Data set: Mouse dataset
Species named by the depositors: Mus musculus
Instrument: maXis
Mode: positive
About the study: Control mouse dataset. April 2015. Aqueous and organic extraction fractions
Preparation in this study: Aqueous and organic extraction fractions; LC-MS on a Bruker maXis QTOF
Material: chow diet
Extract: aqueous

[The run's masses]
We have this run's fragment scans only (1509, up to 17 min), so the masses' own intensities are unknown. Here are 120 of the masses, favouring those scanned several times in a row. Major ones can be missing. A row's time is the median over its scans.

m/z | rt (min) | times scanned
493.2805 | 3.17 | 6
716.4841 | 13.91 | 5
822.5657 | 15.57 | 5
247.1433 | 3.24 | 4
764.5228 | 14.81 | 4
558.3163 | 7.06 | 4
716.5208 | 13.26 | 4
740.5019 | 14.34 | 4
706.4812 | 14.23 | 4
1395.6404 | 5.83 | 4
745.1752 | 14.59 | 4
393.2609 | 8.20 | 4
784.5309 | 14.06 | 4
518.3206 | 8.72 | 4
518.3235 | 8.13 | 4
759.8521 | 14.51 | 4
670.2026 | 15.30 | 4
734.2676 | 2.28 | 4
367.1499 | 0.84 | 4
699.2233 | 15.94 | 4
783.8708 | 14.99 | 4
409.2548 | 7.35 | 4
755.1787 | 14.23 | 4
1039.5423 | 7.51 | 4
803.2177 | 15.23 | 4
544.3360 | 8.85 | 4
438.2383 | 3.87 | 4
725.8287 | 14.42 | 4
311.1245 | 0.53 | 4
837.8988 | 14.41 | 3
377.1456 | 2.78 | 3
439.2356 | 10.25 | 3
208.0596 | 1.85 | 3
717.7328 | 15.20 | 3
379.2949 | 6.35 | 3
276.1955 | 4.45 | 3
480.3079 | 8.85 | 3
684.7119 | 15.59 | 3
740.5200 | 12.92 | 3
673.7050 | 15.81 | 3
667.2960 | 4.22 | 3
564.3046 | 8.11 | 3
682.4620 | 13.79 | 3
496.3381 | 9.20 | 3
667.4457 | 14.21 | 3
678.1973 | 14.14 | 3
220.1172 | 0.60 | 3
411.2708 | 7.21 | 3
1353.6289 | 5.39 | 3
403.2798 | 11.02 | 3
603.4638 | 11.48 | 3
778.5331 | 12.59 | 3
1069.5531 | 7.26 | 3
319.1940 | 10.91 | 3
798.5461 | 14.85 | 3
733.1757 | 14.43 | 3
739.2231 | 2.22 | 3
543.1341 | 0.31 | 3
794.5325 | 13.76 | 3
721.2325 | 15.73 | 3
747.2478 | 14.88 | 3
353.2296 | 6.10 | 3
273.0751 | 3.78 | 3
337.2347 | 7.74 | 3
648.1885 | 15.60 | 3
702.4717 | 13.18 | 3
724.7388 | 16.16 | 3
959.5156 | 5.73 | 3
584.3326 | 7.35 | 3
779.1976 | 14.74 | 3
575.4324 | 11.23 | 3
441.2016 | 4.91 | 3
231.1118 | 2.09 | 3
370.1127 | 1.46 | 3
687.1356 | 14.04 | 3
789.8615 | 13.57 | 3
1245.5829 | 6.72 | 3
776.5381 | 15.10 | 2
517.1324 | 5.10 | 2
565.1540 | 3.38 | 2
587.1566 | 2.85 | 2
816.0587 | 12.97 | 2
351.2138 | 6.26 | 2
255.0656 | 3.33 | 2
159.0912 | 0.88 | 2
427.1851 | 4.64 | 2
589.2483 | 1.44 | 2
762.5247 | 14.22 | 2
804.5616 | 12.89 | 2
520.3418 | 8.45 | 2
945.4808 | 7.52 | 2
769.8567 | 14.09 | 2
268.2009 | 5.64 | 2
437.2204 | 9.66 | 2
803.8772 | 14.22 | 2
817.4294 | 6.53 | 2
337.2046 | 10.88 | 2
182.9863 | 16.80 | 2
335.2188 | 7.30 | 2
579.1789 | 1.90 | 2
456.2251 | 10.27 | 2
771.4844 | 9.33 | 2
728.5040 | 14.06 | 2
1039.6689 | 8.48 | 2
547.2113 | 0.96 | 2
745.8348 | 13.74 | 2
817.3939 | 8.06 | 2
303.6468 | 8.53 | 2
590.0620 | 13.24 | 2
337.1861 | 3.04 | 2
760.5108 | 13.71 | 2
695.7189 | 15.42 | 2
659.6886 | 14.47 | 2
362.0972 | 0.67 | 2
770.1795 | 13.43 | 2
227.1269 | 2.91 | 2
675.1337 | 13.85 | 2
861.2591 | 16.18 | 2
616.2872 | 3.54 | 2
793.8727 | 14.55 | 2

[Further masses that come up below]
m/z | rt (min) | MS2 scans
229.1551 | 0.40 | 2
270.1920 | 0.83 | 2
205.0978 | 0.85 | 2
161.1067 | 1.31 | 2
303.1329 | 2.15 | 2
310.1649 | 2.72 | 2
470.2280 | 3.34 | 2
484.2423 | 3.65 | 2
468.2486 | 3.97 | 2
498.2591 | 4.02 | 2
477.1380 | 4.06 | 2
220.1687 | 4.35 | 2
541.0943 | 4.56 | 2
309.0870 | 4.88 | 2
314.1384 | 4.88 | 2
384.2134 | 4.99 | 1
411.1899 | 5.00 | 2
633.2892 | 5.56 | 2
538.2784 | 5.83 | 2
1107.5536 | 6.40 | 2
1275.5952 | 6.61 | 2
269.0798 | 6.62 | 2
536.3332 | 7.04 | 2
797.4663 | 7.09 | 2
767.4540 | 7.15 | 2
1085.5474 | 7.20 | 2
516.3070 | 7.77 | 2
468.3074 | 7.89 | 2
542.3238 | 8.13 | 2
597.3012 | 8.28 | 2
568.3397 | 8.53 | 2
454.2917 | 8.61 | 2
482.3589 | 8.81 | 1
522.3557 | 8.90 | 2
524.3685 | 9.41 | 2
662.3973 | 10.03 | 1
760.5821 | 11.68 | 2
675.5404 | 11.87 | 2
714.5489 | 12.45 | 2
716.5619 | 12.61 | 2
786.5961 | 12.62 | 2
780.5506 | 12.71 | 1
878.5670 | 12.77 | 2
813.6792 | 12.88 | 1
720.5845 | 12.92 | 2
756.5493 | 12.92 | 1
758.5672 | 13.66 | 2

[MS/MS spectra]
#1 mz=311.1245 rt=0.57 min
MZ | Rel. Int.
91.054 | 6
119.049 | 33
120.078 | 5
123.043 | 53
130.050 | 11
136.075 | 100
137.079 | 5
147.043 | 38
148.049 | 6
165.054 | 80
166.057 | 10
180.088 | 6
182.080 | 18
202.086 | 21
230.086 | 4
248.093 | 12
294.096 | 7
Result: Assigned ions: 165.054 C9H9O3+, 147.043 C9H7O2+, 136.075 C8H10NO+, 123.043 C7H7O2+. [M+H]+ of C14H18N2O6. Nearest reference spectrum Glutamyltyrosine, C(c1ccc(O)cc1)C(NC(=O)CCC(N)C(=O)O)C(=O)O; the fit is partial, so an isomer is as likely. Compound class: Carboxylic acids and derivatives.

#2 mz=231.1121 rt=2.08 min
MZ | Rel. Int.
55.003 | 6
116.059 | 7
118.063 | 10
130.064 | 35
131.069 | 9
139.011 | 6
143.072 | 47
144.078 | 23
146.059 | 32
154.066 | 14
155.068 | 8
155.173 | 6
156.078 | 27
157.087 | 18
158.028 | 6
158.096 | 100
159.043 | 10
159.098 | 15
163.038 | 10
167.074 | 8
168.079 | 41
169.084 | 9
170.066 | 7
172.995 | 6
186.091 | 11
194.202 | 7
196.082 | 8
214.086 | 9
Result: Neutral losses: CH3NO to 186.091. [M+H]+ of C13H14N2O2; best candidate, uncertain: Tetrahydroharman-3-carboxylic acid, CC1NC(C(=O)O)Cc2c1[nH]c1ccccc21. The call may need more than this one scan.
Possible structures for C13H14N2O2 [M+H]+ (probability):
  Tetrahydroharman-3-carboxylic acid, CC1NC(C(=O)O)Cc2c1[nH]c1ccccc21, p=58%
  none of these, p=42%

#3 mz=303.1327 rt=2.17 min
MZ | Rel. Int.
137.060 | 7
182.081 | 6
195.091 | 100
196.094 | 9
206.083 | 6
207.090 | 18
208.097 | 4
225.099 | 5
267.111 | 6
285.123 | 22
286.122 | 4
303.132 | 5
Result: Neutral losses: H2O to 285.123. [M+H]+ of C16H18N2O4; best candidate, uncertain: Aspergillspin B, OCC(O)C(O)CC(O)c1nccc2c1[nH]c1ccccc12. Class: Harmala alkaloids.
Possible structures for C16H18N2O4 [M+H]+ (probability):
  Aspergillspin B, OCC(O)C(O)CC(O)c1nccc2c1[nH]c1ccccc12, p=60%
  none of these, p=40%

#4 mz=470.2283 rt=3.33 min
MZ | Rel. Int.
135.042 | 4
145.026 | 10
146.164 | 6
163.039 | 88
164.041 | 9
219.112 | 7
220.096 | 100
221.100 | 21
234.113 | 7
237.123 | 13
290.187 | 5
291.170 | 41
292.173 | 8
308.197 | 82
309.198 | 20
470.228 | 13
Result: Peaks explained: 291.170 C16H23N2O3+, 234.113 C13H16NO3+, 220.096 C12H14NO3+, 163.039 C9H7O3+, 146.164 C7H20N3+. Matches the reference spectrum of Di-caffeoyl-spermidine. Formula C25H31N3O6, ion [M+H]+, structure O=C(C=Cc1ccc(O)c(O)c1)NCCCCNCCCNC(=O)C=Cc1ccc(O)c(O)c1. Stereochemistry is not determined.

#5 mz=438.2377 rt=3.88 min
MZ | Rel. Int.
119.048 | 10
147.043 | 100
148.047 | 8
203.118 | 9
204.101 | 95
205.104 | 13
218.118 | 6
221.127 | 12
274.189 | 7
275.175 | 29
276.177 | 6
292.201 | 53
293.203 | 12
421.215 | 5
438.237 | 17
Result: Neutral losses: C9H6O2 (a coumaroyl unit) to 292.201. Diagnostic: 147.043 coumaroyl acylium. [M+H]+ of Dicoumaroyl Spermidine (C25H31N3O4); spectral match. O=C(C=Cc1ccc(O)cc1)NCCCCNCCCNC(=O)C=Cc1ccc(O)cc1. (Benzene and substituted derivatives)

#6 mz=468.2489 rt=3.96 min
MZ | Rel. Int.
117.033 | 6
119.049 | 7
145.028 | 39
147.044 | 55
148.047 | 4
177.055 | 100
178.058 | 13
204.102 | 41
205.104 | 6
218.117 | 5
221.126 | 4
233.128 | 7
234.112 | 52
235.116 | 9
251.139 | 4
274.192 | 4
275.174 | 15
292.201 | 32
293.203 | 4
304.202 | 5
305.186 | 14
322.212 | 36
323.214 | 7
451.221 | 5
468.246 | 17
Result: Fragments: 234.112 C13H16NO3+, 177.055 C10H9O3+, 147.044 C9H7O2+. [M+H]+ of C26H33N3O5; a weak lead is COc1cc(C=CC(=O)NCCCCN(CCCN)C(=O)C=Cc2ccc(O)cc2)ccc1O or something close to it. Class: Cinnamic acids and derivatives.
Possible structures for C26H33N3O5 [M+H]+ (probability):
  COc1cc(C=CC(=O)NCCCCN(CCCN)C(=O)C=Cc2ccc(O)cc2)ccc1O, p=12%
  COc1cc(C=CC(=O)NCCCCNCCCNC(=O)C=Cc2ccc(O)cc2)ccc1O, p=11%
  COc1cc(C=CC(=O)N(CCCCN)CCCNC(=O)C=Cc2ccc(O)cc2)ccc1O, p=10%
  COc1cc(C=CC(=O)NCCCNCCCCNC(=O)C=Cc2ccc(O)cc2)ccc1O, p=5%
  none of these, p=62%

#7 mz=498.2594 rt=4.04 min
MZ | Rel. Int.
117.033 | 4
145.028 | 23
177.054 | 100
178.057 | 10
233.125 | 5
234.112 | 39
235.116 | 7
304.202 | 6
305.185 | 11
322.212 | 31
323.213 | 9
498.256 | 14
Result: Losses: C10H8O3 (a feruloyl unit) to 322.212. Marker ions: 177.054 feruloyl acylium. Formula C27H35N3O6, ion [M+H]+. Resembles Di-feruloyl-spermidine (C(CCNCCCCNC(=O)C=Cc1ccc(O)c(OC)c1)NC(=O)C=Cc1ccc(O)c(OC)c1) but not peak for peak; possibly an isomer. Class: Phenols.

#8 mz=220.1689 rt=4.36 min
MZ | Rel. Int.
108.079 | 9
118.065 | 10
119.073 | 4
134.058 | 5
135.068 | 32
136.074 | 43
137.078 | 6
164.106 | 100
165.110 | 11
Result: Neutral losses: C4H8 to 164.106. Assigned product ions: 164.106 C10H14NO+, 136.074 C8H10NO+, 118.065 C8H8N+, 108.079 C7H10N+. [M+H]+ of C14H21NO; best candidate, uncertain: 6-Ethoxy-2,3,4-trimethyl-1,2,3,4-tetrahydroquinoline, CCOc1ccc2c(c1)C(C)CC(C)(C)N2. Class: Quinolines and derivatives.
Possible structures for C14H21NO [M+H]+ (probability):
  6-Ethoxy-2,3,4-trimethyl-1,2,3,4-tetrahydroquinoline, CCOc1ccc2c(c1)C(C)CC(C)(C)N2, p=56%
  8-ethoxy-2,2,4-trimethyl-3,4-dihydro-1H-quinoline, CCOc1cccc2c1NC(C)(C)CC2C, p=22%
  7-ethoxy-2,2,4-trimethyl-3,4-dihydro-1H-quinoline, CCOc1ccc2c(c1)NC(C)(C)CC2C, p=5%
  7-ethoxy-1,1,3-trimethyl-2,3-dihydroinden-4-amine, CCOc1ccc(N)c2c1C(C)(C)CC2C, p=4%
  none of these, p=13%

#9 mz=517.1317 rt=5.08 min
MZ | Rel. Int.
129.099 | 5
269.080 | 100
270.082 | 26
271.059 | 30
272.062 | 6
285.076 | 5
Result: Assigned ions: 285.076 C16H13O5+, 271.059 C15H11O5+, 269.080 C16H13O4+. [M+H]+ of C25H24O12; a weak lead is 6'-Malonyl Ononin, COc1ccc(-c2coc3cc(OC4OC(COC(=O)CC(=O)O)C(O)C(O)C4O)ccc3c2=O)cc1 or something close to it.

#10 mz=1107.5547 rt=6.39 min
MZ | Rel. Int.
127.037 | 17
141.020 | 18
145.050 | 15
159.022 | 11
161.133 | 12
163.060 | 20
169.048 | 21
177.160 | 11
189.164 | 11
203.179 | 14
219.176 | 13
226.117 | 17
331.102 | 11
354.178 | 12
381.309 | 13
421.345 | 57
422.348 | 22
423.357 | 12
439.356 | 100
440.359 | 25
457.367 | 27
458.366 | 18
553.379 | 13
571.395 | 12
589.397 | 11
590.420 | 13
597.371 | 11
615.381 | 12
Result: [M+H]+ of C53H86O24; a weak lead is Soyasaponin A2, CC1(C)CC2C3=CCC4C5(C)CCC(OC6OC(C(=O)O)C(O)C(O)C6OC6OC(CO)C(O)C(O)C6O)C(C)(CO)C5CCC4(C)C3(C)CCC2(C)C(OC2OCC(O)C(OC3OC(CO)C(O)C(O)C3O)C2O)C1O or something close to it. A better scan would help confirm this.

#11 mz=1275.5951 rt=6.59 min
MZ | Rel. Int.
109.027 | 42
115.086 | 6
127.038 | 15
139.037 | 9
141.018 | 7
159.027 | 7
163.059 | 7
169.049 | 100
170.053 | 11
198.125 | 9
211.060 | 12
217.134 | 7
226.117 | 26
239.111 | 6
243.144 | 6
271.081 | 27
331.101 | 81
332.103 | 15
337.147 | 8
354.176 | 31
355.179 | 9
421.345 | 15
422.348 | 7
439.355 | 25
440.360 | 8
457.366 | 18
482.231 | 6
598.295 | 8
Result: Peaks explained: 331.101 C14H19O9+, 271.081 C12H15O7+, 169.049 C8H9O4+, 109.027 C6H5O2+. Likely Soyasaponin Af, CC(=O)OCC1OC(OC2C(O)COC(OC3C(O)C(C)(C)CC4C5=CCC6C7(C)CCC(OC8OC(C(=O)O)C(O)C(O)C8OC8OC(CO)C(O)C(O)C8O)C(C)(CO)C7CCC6(C)C5(C)CCC43C)C2O)C(OC(C)=O)C(OC(C)=O)C1OC(C)=O or a close isomer (C61H94O28, [M+H]+).
Possible structures for C61H94O28 [M+H]+ (probability):
  Soyasaponin Af, CC(=O)OCC1OC(OC2C(O)COC(OC3C(O)C(C)(C)CC4C5=CCC6C7(C)CCC(OC8OC(C(=O)O)C(O)C(O)C8OC8OC(CO)C(O)C(O)C8O)C(C)(CO)C7CCC6(C)C5(C)CCC43C)C2O)C(OC(C)=O)C(OC(C)=O)C1OC(C)=O, p=45%
  none of these, p=55%

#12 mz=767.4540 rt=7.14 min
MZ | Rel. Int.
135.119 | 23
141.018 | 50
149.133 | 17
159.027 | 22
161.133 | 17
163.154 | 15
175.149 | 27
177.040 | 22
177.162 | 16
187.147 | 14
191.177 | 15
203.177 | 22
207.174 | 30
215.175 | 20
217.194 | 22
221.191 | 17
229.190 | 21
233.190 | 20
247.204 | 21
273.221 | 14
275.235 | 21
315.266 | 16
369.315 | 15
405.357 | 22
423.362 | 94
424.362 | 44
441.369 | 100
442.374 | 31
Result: Fragments: 441.369 C30H49O2+, 423.362 C30H47O+, 141.018 C6H5O4+. Likely Soyasaponin IV, CC1(C)CC(O)C2(C)CCC3(C)C(=CCC4C5(C)CCC(OC6OC(C(=O)O)C(O)C(O)C6OC6OCC(O)C(O)C6O)C(C)(CO)C5CCC43C)C2C1 or a close isomer (C41H66O13, [M+H]+).
Possible structures for C41H66O13 [M+H]+ (probability):
  Soyasaponin IV, CC1(C)CC(O)C2(C)CCC3(C)C(=CCC4C5(C)CCC(OC6OC(C(=O)O)C(O)C(O)C6OC6OCC(O)C(O)C6O)C(C)(CO)C5CCC43C)C2C1, p=30%
  CC1(C)CC(O)C2(C)CCC3(C)C(=CCC4C5(C)CCC(OC6OC(C(=O)O)C(O)C(O)C6OC6OC(CO)C(O)C6O)C(C)(CO)C5CCC43C)C2C1, p=5%
  none of these, p=65%

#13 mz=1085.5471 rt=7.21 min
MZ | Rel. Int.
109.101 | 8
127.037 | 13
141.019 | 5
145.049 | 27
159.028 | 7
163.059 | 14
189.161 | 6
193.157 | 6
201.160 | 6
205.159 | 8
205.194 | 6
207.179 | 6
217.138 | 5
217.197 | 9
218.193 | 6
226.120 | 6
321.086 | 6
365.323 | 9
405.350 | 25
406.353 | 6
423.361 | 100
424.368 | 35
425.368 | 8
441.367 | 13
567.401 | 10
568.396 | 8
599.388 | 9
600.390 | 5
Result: Fragments: 423.361 C30H47O+, 405.350 C30H45+, 205.159 C14H21O+, 163.059 C6H11O5+, 145.049 C6H9O4+, 109.101 C8H13+. [M+H]+ of C54H84O22; a weak lead is CC1=C(O)C(=O)CC(OC2CC(C)(C)CC3C4=CCC5C6(C)CCC(OC7OC(C(=O)O)C(O)C(O)C7OC7OC(CO)C(O)C(O)C7OC7OC(CO)C(O)C(O)C7O)C(C)(CO)C6CCC5(C)C4(C)CCC23C)O1 or something close to it. Class: Prenol lipids.

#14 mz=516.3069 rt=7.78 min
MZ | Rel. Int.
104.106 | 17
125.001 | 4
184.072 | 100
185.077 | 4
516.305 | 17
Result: Fragments: 184.072 C5H15NO4P+, 104.106 C5H14NO+. lysophosphatidylcholine; LPC 18:4; C26H46NO7P; [M+H]+.

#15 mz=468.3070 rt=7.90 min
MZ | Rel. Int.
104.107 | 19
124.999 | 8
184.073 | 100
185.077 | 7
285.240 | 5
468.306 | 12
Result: Fragments: 184.073 C5H15NO4P+, 124.999 C2H6O4P+, 104.107 C5H14NO+. [M+H]+ of LPC 14:0, C22H46NO7P (rule-based lipid annotation). Branching and the place of the chain on the backbone are not determined.

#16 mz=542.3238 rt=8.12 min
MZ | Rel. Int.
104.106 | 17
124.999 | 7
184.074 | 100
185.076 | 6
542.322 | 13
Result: Assigned product ions: 184.074 C5H15NO4P+, 124.999 C2H6O4P+, 104.106 C5H14NO+. Lipid: LPC 20:5 (C28H48NO7P, [M+H]+).

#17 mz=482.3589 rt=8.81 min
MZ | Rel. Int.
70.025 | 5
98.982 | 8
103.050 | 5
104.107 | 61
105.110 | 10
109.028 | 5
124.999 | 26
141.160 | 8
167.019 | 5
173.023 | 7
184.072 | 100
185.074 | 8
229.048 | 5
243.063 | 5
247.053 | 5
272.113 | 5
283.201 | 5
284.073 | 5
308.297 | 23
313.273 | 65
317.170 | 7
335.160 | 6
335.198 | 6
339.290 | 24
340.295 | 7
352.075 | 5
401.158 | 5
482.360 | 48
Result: Tentatively the lipid LPE O-19:0 (C24H52NO6P, [M+H]+). A better scan would help confirm this.

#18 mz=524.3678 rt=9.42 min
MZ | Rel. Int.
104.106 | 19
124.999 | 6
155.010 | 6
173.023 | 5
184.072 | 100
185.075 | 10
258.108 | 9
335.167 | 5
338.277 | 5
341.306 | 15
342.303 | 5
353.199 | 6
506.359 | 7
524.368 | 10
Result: Assigned product ions: 506.359 C26H53NO6P+, 258.108 C8H21NO6P+, 184.072 C5H15NO4P+, 155.010 C3H8O5P+, 124.999 C2H6O4P+, 104.106 C5H14NO+. Lipid: LPC 18:0 (C26H54NO7P, [M+H]+).

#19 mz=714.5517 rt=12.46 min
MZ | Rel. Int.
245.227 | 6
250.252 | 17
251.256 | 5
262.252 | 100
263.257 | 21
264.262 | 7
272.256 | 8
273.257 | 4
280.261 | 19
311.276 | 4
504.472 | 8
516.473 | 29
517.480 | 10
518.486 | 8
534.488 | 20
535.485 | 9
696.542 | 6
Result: Neutral losses: C6H12O6 to 534.488. Assigned product ions: 534.488 C34H64NO3+, 280.261 C18H34NO+, 262.252 C18H32N+, 250.252 C17H32N+. Tentatively the lipid HexCer 34:2;O3 (C40H75NO9, [M+H]+).

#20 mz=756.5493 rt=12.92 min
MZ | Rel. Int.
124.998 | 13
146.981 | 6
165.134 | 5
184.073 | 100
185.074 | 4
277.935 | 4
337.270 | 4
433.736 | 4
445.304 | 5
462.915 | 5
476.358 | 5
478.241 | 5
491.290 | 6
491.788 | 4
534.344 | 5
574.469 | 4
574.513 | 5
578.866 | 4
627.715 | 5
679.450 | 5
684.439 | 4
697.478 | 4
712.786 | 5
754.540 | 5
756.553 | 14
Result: Peaks explained: 697.478 C39H70O8P+, 445.304 C24H46O5P+, 184.073 C5H15NO4P+. Likely the lipid PC 34:3 (C42H78NO8P, [M+H]+).

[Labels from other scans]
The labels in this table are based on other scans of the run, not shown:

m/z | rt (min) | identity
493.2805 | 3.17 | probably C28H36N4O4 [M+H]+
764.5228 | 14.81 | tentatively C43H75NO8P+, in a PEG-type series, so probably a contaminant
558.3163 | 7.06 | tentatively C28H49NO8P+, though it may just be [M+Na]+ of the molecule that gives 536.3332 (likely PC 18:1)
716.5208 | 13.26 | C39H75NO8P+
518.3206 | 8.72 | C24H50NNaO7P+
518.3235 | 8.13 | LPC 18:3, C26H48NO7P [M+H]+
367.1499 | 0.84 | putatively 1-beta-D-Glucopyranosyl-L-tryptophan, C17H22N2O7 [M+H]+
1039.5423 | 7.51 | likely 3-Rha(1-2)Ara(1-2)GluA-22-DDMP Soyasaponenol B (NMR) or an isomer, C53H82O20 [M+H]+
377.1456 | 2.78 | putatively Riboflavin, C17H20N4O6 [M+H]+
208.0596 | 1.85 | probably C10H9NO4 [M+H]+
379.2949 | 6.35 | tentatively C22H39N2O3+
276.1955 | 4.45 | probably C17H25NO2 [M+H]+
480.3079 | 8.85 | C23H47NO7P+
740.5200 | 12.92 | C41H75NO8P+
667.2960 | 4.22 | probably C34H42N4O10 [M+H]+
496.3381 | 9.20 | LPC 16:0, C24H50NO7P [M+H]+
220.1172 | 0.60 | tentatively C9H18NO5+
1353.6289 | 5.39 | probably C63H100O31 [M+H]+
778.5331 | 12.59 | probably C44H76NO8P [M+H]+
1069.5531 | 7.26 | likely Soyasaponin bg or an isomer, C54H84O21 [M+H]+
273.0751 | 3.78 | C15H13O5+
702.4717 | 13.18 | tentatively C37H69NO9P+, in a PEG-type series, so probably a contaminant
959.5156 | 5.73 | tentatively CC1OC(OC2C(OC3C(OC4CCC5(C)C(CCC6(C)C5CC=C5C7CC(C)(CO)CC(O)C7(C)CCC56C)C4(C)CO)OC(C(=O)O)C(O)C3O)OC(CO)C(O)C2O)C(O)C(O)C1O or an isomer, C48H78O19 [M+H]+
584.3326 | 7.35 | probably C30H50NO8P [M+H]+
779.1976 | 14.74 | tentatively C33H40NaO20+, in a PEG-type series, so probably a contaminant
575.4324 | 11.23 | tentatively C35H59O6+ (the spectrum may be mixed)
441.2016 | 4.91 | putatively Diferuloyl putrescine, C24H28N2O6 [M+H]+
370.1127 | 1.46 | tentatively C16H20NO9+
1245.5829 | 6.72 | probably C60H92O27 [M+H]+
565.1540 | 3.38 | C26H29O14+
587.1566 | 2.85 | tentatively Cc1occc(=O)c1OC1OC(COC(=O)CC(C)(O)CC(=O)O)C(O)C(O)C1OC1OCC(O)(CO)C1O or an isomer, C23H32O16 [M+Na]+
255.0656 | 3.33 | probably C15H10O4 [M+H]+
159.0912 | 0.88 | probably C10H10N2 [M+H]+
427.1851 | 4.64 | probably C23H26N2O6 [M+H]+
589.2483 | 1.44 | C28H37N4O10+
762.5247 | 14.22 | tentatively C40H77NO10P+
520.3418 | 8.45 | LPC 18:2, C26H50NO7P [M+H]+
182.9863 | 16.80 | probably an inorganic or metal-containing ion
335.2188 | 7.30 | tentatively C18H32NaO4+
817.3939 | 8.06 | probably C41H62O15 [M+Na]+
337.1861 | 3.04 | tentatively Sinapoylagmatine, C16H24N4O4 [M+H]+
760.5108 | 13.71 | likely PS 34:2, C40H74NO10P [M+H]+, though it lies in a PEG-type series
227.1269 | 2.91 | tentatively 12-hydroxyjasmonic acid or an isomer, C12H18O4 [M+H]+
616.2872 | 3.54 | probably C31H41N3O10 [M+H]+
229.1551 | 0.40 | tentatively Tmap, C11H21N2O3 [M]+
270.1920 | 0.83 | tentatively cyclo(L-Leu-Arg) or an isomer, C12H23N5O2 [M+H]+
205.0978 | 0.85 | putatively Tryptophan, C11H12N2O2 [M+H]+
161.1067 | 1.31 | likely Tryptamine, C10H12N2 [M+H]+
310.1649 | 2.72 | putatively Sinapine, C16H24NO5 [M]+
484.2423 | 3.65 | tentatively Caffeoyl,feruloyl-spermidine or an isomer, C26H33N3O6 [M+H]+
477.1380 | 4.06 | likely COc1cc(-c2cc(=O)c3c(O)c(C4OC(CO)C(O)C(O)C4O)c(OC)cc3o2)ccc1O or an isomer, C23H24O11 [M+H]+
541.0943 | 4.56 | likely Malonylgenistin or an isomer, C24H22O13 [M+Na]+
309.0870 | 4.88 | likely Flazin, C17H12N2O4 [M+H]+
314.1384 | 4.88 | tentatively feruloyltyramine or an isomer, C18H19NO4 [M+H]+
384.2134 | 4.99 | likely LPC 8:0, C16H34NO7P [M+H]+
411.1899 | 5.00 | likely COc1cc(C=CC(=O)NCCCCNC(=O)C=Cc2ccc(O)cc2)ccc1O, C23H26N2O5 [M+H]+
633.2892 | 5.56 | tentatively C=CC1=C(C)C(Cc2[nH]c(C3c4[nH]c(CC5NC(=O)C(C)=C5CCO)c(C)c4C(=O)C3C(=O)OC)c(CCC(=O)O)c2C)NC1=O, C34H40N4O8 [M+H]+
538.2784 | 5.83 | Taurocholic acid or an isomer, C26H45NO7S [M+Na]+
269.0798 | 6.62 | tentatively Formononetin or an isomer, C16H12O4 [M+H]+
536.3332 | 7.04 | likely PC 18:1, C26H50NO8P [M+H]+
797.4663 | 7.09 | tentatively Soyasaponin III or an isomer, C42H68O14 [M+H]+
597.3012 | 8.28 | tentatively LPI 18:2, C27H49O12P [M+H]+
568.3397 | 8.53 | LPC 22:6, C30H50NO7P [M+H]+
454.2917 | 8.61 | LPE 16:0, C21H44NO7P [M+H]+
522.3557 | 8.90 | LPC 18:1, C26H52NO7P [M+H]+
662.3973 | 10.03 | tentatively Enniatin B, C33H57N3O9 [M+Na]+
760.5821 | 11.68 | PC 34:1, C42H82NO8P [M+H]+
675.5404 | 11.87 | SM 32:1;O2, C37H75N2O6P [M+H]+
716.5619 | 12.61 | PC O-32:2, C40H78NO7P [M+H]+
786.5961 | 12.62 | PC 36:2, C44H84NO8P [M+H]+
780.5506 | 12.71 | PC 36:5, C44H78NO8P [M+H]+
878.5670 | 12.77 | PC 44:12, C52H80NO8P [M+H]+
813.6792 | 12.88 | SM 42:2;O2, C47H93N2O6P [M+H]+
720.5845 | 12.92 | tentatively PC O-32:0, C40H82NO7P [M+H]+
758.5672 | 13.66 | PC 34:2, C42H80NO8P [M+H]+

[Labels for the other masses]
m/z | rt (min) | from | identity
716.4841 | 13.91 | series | probably a PEG-type polymer or detergent, in a series with steps of C2H4O
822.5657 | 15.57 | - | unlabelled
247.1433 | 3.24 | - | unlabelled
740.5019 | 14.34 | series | probably a PEG-type polymer or detergent, in a series with steps of C2H4O
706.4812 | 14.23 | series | probably a PEG-type polymer or detergent, in a series with steps of C2H4O
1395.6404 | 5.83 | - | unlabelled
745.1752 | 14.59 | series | probably a PEG-type polymer or detergent, in a series with steps of C2H4O
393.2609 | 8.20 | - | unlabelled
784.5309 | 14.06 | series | probably a PEG-type polymer or detergent, in a series with steps of C2H4O
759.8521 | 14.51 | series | probably a PEG-type polymer or detergent, in a series with steps of C2H4O
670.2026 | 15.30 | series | probably a PEG-type polymer or detergent, in a series with steps of C2H4O
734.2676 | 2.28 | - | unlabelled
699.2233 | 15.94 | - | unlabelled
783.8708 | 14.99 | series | probably a PEG-type polymer or detergent, in a series with steps of C2H4O
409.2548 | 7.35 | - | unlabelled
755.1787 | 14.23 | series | probably a PEG-type polymer or detergent, in a series with steps of C2H4O
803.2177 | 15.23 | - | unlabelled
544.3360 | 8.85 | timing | probably [M+Na]+ of the molecule that gives 522.3557 (LPC 18:1)
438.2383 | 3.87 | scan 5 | putatively Dicoumaroyl Spermidine, C25H31N3O4 [M+H]+
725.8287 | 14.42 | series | probably a PEG-type polymer or detergent, in a series with steps of C2H4O
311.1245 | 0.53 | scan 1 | tentatively Glutamyltyrosine or an isomer, C14H18N2O6 [M+H]+
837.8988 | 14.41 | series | probably a PEG-type polymer or detergent, in a series with steps of C2H4O
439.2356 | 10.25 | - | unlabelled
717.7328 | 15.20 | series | probably a PEG-type polymer or detergent, in a series with steps of C2H4O
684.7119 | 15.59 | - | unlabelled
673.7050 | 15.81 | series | probably a PEG-type polymer or detergent, in a series with steps of C2H4O
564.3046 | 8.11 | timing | probably [M+Na]+ of the molecule that gives 542.3238 (LPC 20:5)
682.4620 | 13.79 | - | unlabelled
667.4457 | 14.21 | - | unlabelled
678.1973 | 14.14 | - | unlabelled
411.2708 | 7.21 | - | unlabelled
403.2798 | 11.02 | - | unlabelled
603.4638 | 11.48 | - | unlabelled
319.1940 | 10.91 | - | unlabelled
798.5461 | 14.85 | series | probably a PEG-type polymer or detergent, in a series with steps of C2H4O
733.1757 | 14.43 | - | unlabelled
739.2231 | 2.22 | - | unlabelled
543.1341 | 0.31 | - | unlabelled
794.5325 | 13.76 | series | probably a PEG-type polymer or detergent, in a series with steps of C2H4O
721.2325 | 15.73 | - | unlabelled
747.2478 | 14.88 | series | probably a PEG-type polymer or detergent, in a series with steps of C2H4O
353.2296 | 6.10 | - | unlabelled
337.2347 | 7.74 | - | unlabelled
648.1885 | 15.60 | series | probably a PEG-type polymer or detergent, in a series with steps of C2H4O
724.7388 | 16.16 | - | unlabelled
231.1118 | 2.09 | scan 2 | tentatively Tetrahydroharman-3-carboxylic acid, C13H14N2O2 [M+H]+
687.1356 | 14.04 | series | probably a PEG-type polymer or detergent, in a series with steps of C2H4O
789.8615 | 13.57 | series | probably a PEG-type polymer or detergent, in a series with steps of C2H4O
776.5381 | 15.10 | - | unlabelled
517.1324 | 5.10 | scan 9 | tentatively 6'-Malonyl Ononin or an isomer, C25H24O12 [M+H]+
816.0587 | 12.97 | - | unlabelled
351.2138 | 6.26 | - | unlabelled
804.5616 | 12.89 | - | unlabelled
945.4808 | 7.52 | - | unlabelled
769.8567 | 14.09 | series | probably a PEG-type polymer or detergent, in a series with steps of C2H4O
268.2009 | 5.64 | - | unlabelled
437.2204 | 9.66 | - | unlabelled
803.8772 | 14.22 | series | probably a PEG-type polymer or detergent, in a series with steps of C2H4O
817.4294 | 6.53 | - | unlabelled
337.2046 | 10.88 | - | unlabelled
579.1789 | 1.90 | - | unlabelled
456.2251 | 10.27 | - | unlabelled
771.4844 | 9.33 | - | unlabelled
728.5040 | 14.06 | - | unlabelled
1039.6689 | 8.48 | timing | probably [2M+H]+ of the molecule that gives 520.3418 (LPC 18:2)
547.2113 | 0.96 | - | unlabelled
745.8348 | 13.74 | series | probably a PEG-type polymer or detergent, in a series with steps of C2H4O
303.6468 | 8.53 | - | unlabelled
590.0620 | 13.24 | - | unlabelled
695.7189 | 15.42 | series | probably a PEG-type polymer or detergent, in a series with steps of C2H4O
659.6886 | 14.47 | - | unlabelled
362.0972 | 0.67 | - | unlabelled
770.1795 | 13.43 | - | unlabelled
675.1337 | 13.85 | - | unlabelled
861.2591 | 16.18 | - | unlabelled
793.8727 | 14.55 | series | probably a PEG-type polymer or detergent, in a series with steps of C2H4O
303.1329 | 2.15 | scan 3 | tentatively Aspergillspin B, C16H18N2O4 [M+H]+
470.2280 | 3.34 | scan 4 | putatively Di-caffeoyl-spermidine, C25H31N3O6 [M+H]+
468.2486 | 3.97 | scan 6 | tentatively COc1cc(C=CC(=O)NCCCCN(CCCN)C(=O)C=Cc2ccc(O)cc2)ccc1O or an isomer, C26H33N3O5 [M+H]+
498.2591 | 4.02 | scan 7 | tentatively Di-feruloyl-spermidine or an isomer, C27H35N3O6 [M+H]+
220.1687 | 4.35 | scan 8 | tentatively 6-Ethoxy-2,3,4-trimethyl-1,2,3,4-tetrahydroquinoline, C14H21NO [M+H]+, usually a lab contaminant
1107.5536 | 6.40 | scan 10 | tentatively Soyasaponin A2 or an isomer, C53H86O24 [M+H]+
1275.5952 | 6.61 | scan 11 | likely Soyasaponin Af or an isomer, C61H94O28 [M+H]+
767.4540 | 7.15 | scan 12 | likely Soyasaponin IV or an isomer, C41H66O13 [M+H]+
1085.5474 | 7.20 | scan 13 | tentatively CC1=C(O)C(=O)CC(OC2CC(C)(C)CC3C4=CCC5C6(C)CCC(OC7OC(C(=O)O)C(O)C(O)C7OC7OC(CO)C(O)C(O)C7OC7OC(CO)C(O)C(O)C7O)C(C)(CO)C6CCC5(C)C4(C)CCC23C)O1 or an isomer, C54H84O22 [M+H]+
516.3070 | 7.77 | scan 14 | LPC 18:4, C26H46NO7P [M+H]+
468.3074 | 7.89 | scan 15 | LPC 14:0, C22H46NO7P [M+H]+
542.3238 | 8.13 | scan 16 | LPC 20:5, C28H48NO7P [M+H]+
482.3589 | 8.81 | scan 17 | tentatively LPE O-19:0, C24H52NO6P [M+H]+
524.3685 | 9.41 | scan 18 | LPC 18:0, C26H54NO7P [M+H]+
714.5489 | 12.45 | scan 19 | tentatively HexCer 34:2;O3, C40H75NO9 [M+H]+
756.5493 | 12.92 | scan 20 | likely PC 34:3, C42H78NO8P [M+H]+

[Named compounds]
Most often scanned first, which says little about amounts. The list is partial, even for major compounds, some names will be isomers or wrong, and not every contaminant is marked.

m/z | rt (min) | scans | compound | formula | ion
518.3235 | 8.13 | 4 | LPC 18:3 | C26H48NO7P | [M+H]+
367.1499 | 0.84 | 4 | putatively 1-beta-D-Glucopyranosyl-L-tryptophan | C17H22N2O7 | [M+H]+
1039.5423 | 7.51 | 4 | likely 3-Rha(1-2)Ara(1-2)GluA-22-DDMP Soyasaponenol B (NMR) or an isomer | C53H82O20 | [M+H]+
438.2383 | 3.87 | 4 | putatively Dicoumaroyl Spermidine | C25H31N3O4 | [M+H]+
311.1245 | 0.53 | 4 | tentatively Glutamyltyrosine or an isomer | C14H18N2O6 | [M+H]+
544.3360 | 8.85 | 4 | LPC 18:1 | C26H52NO7P | probably [M+Na]+
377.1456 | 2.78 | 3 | putatively Riboflavin | C17H20N4O6 | [M+H]+
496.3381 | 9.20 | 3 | LPC 16:0 | C24H50NO7P | [M+H]+
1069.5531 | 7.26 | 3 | likely Soyasaponin bg or an isomer | C54H84O21 | [M+H]+
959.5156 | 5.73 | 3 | tentatively CC1OC(OC2C(OC3C(OC4CCC5(C)C(CCC6(C)C5CC=C5C7CC(C)(CO)CC(O)C7(C)CCC56C)C4(C)CO)OC(C(=O)O)C(O)C3O)OC(CO)C(O)C2O)C(O)C(O)C1O or an isomer | C48H78O19 | [M+H]+
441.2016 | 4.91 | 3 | putatively Diferuloyl putrescine | C24H28N2O6 | [M+H]+
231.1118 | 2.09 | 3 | tentatively Tetrahydroharman-3-carboxylic acid | C13H14N2O2 | [M+H]+
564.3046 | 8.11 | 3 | LPC 20:5 | C28H48NO7P | probably [M+Na]+
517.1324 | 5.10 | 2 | tentatively 6'-Malonyl Ononin or an isomer | C25H24O12 | [M+H]+
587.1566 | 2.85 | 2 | tentatively Cc1occc(=O)c1OC1OC(COC(=O)CC(C)(O)CC(=O)O)C(O)C(O)C1OC1OCC(O)(CO)C1O or an isomer | C23H32O16 | [M+Na]+
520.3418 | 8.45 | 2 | LPC 18:2 | C26H50NO7P | [M+H]+
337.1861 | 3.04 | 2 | tentatively Sinapoylagmatine | C16H24N4O4 | [M+H]+
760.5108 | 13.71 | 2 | likely PS 34:2 | C40H74NO10P | [M+H]+
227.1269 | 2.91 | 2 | tentatively 12-hydroxyjasmonic acid or an isomer | C12H18O4 | [M+H]+
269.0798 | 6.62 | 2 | tentatively Formononetin or an isomer | C16H12O4 | [M+H]+
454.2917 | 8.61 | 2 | LPE 16:0 | C21H44NO7P | [M+H]+
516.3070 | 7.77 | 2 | LPC 18:4 | C26H46NO7P | [M+H]+
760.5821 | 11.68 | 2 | PC 34:1 | C42H82NO8P | [M+H]+
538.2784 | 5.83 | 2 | Taurocholic acid or an isomer | C26H45NO7S | [M+Na]+
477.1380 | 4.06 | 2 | likely COc1cc(-c2cc(=O)c3c(O)c(C4OC(CO)C(O)C(O)C4O)c(OC)cc3o2)ccc1O or an isomer | C23H24O11 | [M+H]+
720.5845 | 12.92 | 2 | tentatively PC O-32:0 | C40H82NO7P | [M+H]+
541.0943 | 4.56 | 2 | likely Malonylgenistin or an isomer | C24H22O13 | [M+Na]+
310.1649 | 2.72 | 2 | putatively Sinapine | C16H24NO5 | [M]+
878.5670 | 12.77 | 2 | PC 44:12 | C52H80NO8P | [M+H]+
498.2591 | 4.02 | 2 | tentatively Di-feruloyl-spermidine or an isomer | C27H35N3O6 | [M+H]+
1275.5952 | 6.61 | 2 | likely Soyasaponin Af or an isomer | C61H94O28 | [M+H]+
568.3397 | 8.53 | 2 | LPC 22:6 | C30H50NO7P | [M+H]+
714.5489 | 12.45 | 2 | tentatively HexCer 34:2;O3 | C40H75NO9 | [M+H]+
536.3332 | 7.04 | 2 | likely PC 18:1 | C26H50NO8P | [M+H]+
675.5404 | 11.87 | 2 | SM 32:1;O2 | C37H75N2O6P | [M+H]+
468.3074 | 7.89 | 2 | LPC 14:0 | C22H46NO7P | [M+H]+
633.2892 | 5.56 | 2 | tentatively C=CC1=C(C)C(Cc2[nH]c(C3c4[nH]c(CC5NC(=O)C(C)=C5CCO)c(C)c4C(=O)C3C(=O)OC)c(CCC(=O)O)c2C)NC1=O | C34H40N4O8 | [M+H]+
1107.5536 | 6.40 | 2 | tentatively Soyasaponin A2 or an isomer | C53H86O24 | [M+H]+
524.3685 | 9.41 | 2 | LPC 18:0 | C26H54NO7P | [M+H]+
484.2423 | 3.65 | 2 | tentatively Caffeoyl,feruloyl-spermidine or an isomer | C26H33N3O6 | [M+H]+
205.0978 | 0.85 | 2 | putatively Tryptophan | C11H12N2O2 | [M+H]+
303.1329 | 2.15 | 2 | tentatively Aspergillspin B | C16H18N2O4 | [M+H]+
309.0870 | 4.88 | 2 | likely Flazin | C17H12N2O4 | [M+H]+
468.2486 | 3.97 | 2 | tentatively COc1cc(C=CC(=O)NCCCCN(CCCN)C(=O)C=Cc2ccc(O)cc2)ccc1O or an isomer | C26H33N3O5 | [M+H]+
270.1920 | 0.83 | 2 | tentatively cyclo(L-Leu-Arg) or an isomer | C12H23N5O2 | [M+H]+
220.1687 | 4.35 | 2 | tentatively 6-Ethoxy-2,3,4-trimethyl-1,2,3,4-tetrahydroquinoline, usually a lab contaminant | C14H21NO | [M+H]+
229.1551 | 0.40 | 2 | tentatively Tmap | C11H21N2O3 | [M]+
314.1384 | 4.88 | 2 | tentatively feruloyltyramine or an isomer | C18H19NO4 | [M+H]+
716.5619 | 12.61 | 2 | PC O-32:2 | C40H78NO7P | [M+H]+
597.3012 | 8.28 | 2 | tentatively LPI 18:2 | C27H49O12P | [M+H]+
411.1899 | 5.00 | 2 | likely COc1cc(C=CC(=O)NCCCCNC(=O)C=Cc2ccc(O)cc2)ccc1O | C23H26N2O5 | [M+H]+
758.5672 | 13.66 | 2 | PC 34:2 | C42H80NO8P | [M+H]+
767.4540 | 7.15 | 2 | likely Soyasaponin IV or an isomer | C41H66O13 | [M+H]+
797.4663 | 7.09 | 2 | tentatively Soyasaponin III or an isomer | C42H68O14 | [M+H]+
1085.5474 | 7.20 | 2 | tentatively CC1=C(O)C(=O)CC(OC2CC(C)(C)CC3C4=CCC5C6(C)CCC(OC7OC(C(=O)O)C(O)C(O)C7OC7OC(CO)C(O)C(O)C7OC7OC(CO)C(O)C(O)C7O)C(C)(CO)C6CCC5(C)C4(C)CCC23C)O1 or an isomer | C54H84O22 | [M+H]+
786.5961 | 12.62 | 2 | PC 36:2 | C44H84NO8P | [M+H]+
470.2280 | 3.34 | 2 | putatively Di-caffeoyl-spermidine | C25H31N3O6 | [M+H]+
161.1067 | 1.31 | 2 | likely Tryptamine | C10H12N2 | [M+H]+
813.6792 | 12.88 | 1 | SM 42:2;O2 | C47H93N2O6P | [M+H]+
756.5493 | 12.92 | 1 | likely PC 34:3 | C42H78NO8P | [M+H]+
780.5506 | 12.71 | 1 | PC 36:5 | C44H78NO8P | [M+H]+
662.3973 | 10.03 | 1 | tentatively Enniatin B | C33H57N3O9 | [M+Na]+
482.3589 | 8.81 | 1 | tentatively LPE O-19:0 | C24H52NO6P | [M+H]+
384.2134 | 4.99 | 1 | likely LPC 8:0 | C16H34NO7P | [M+H]+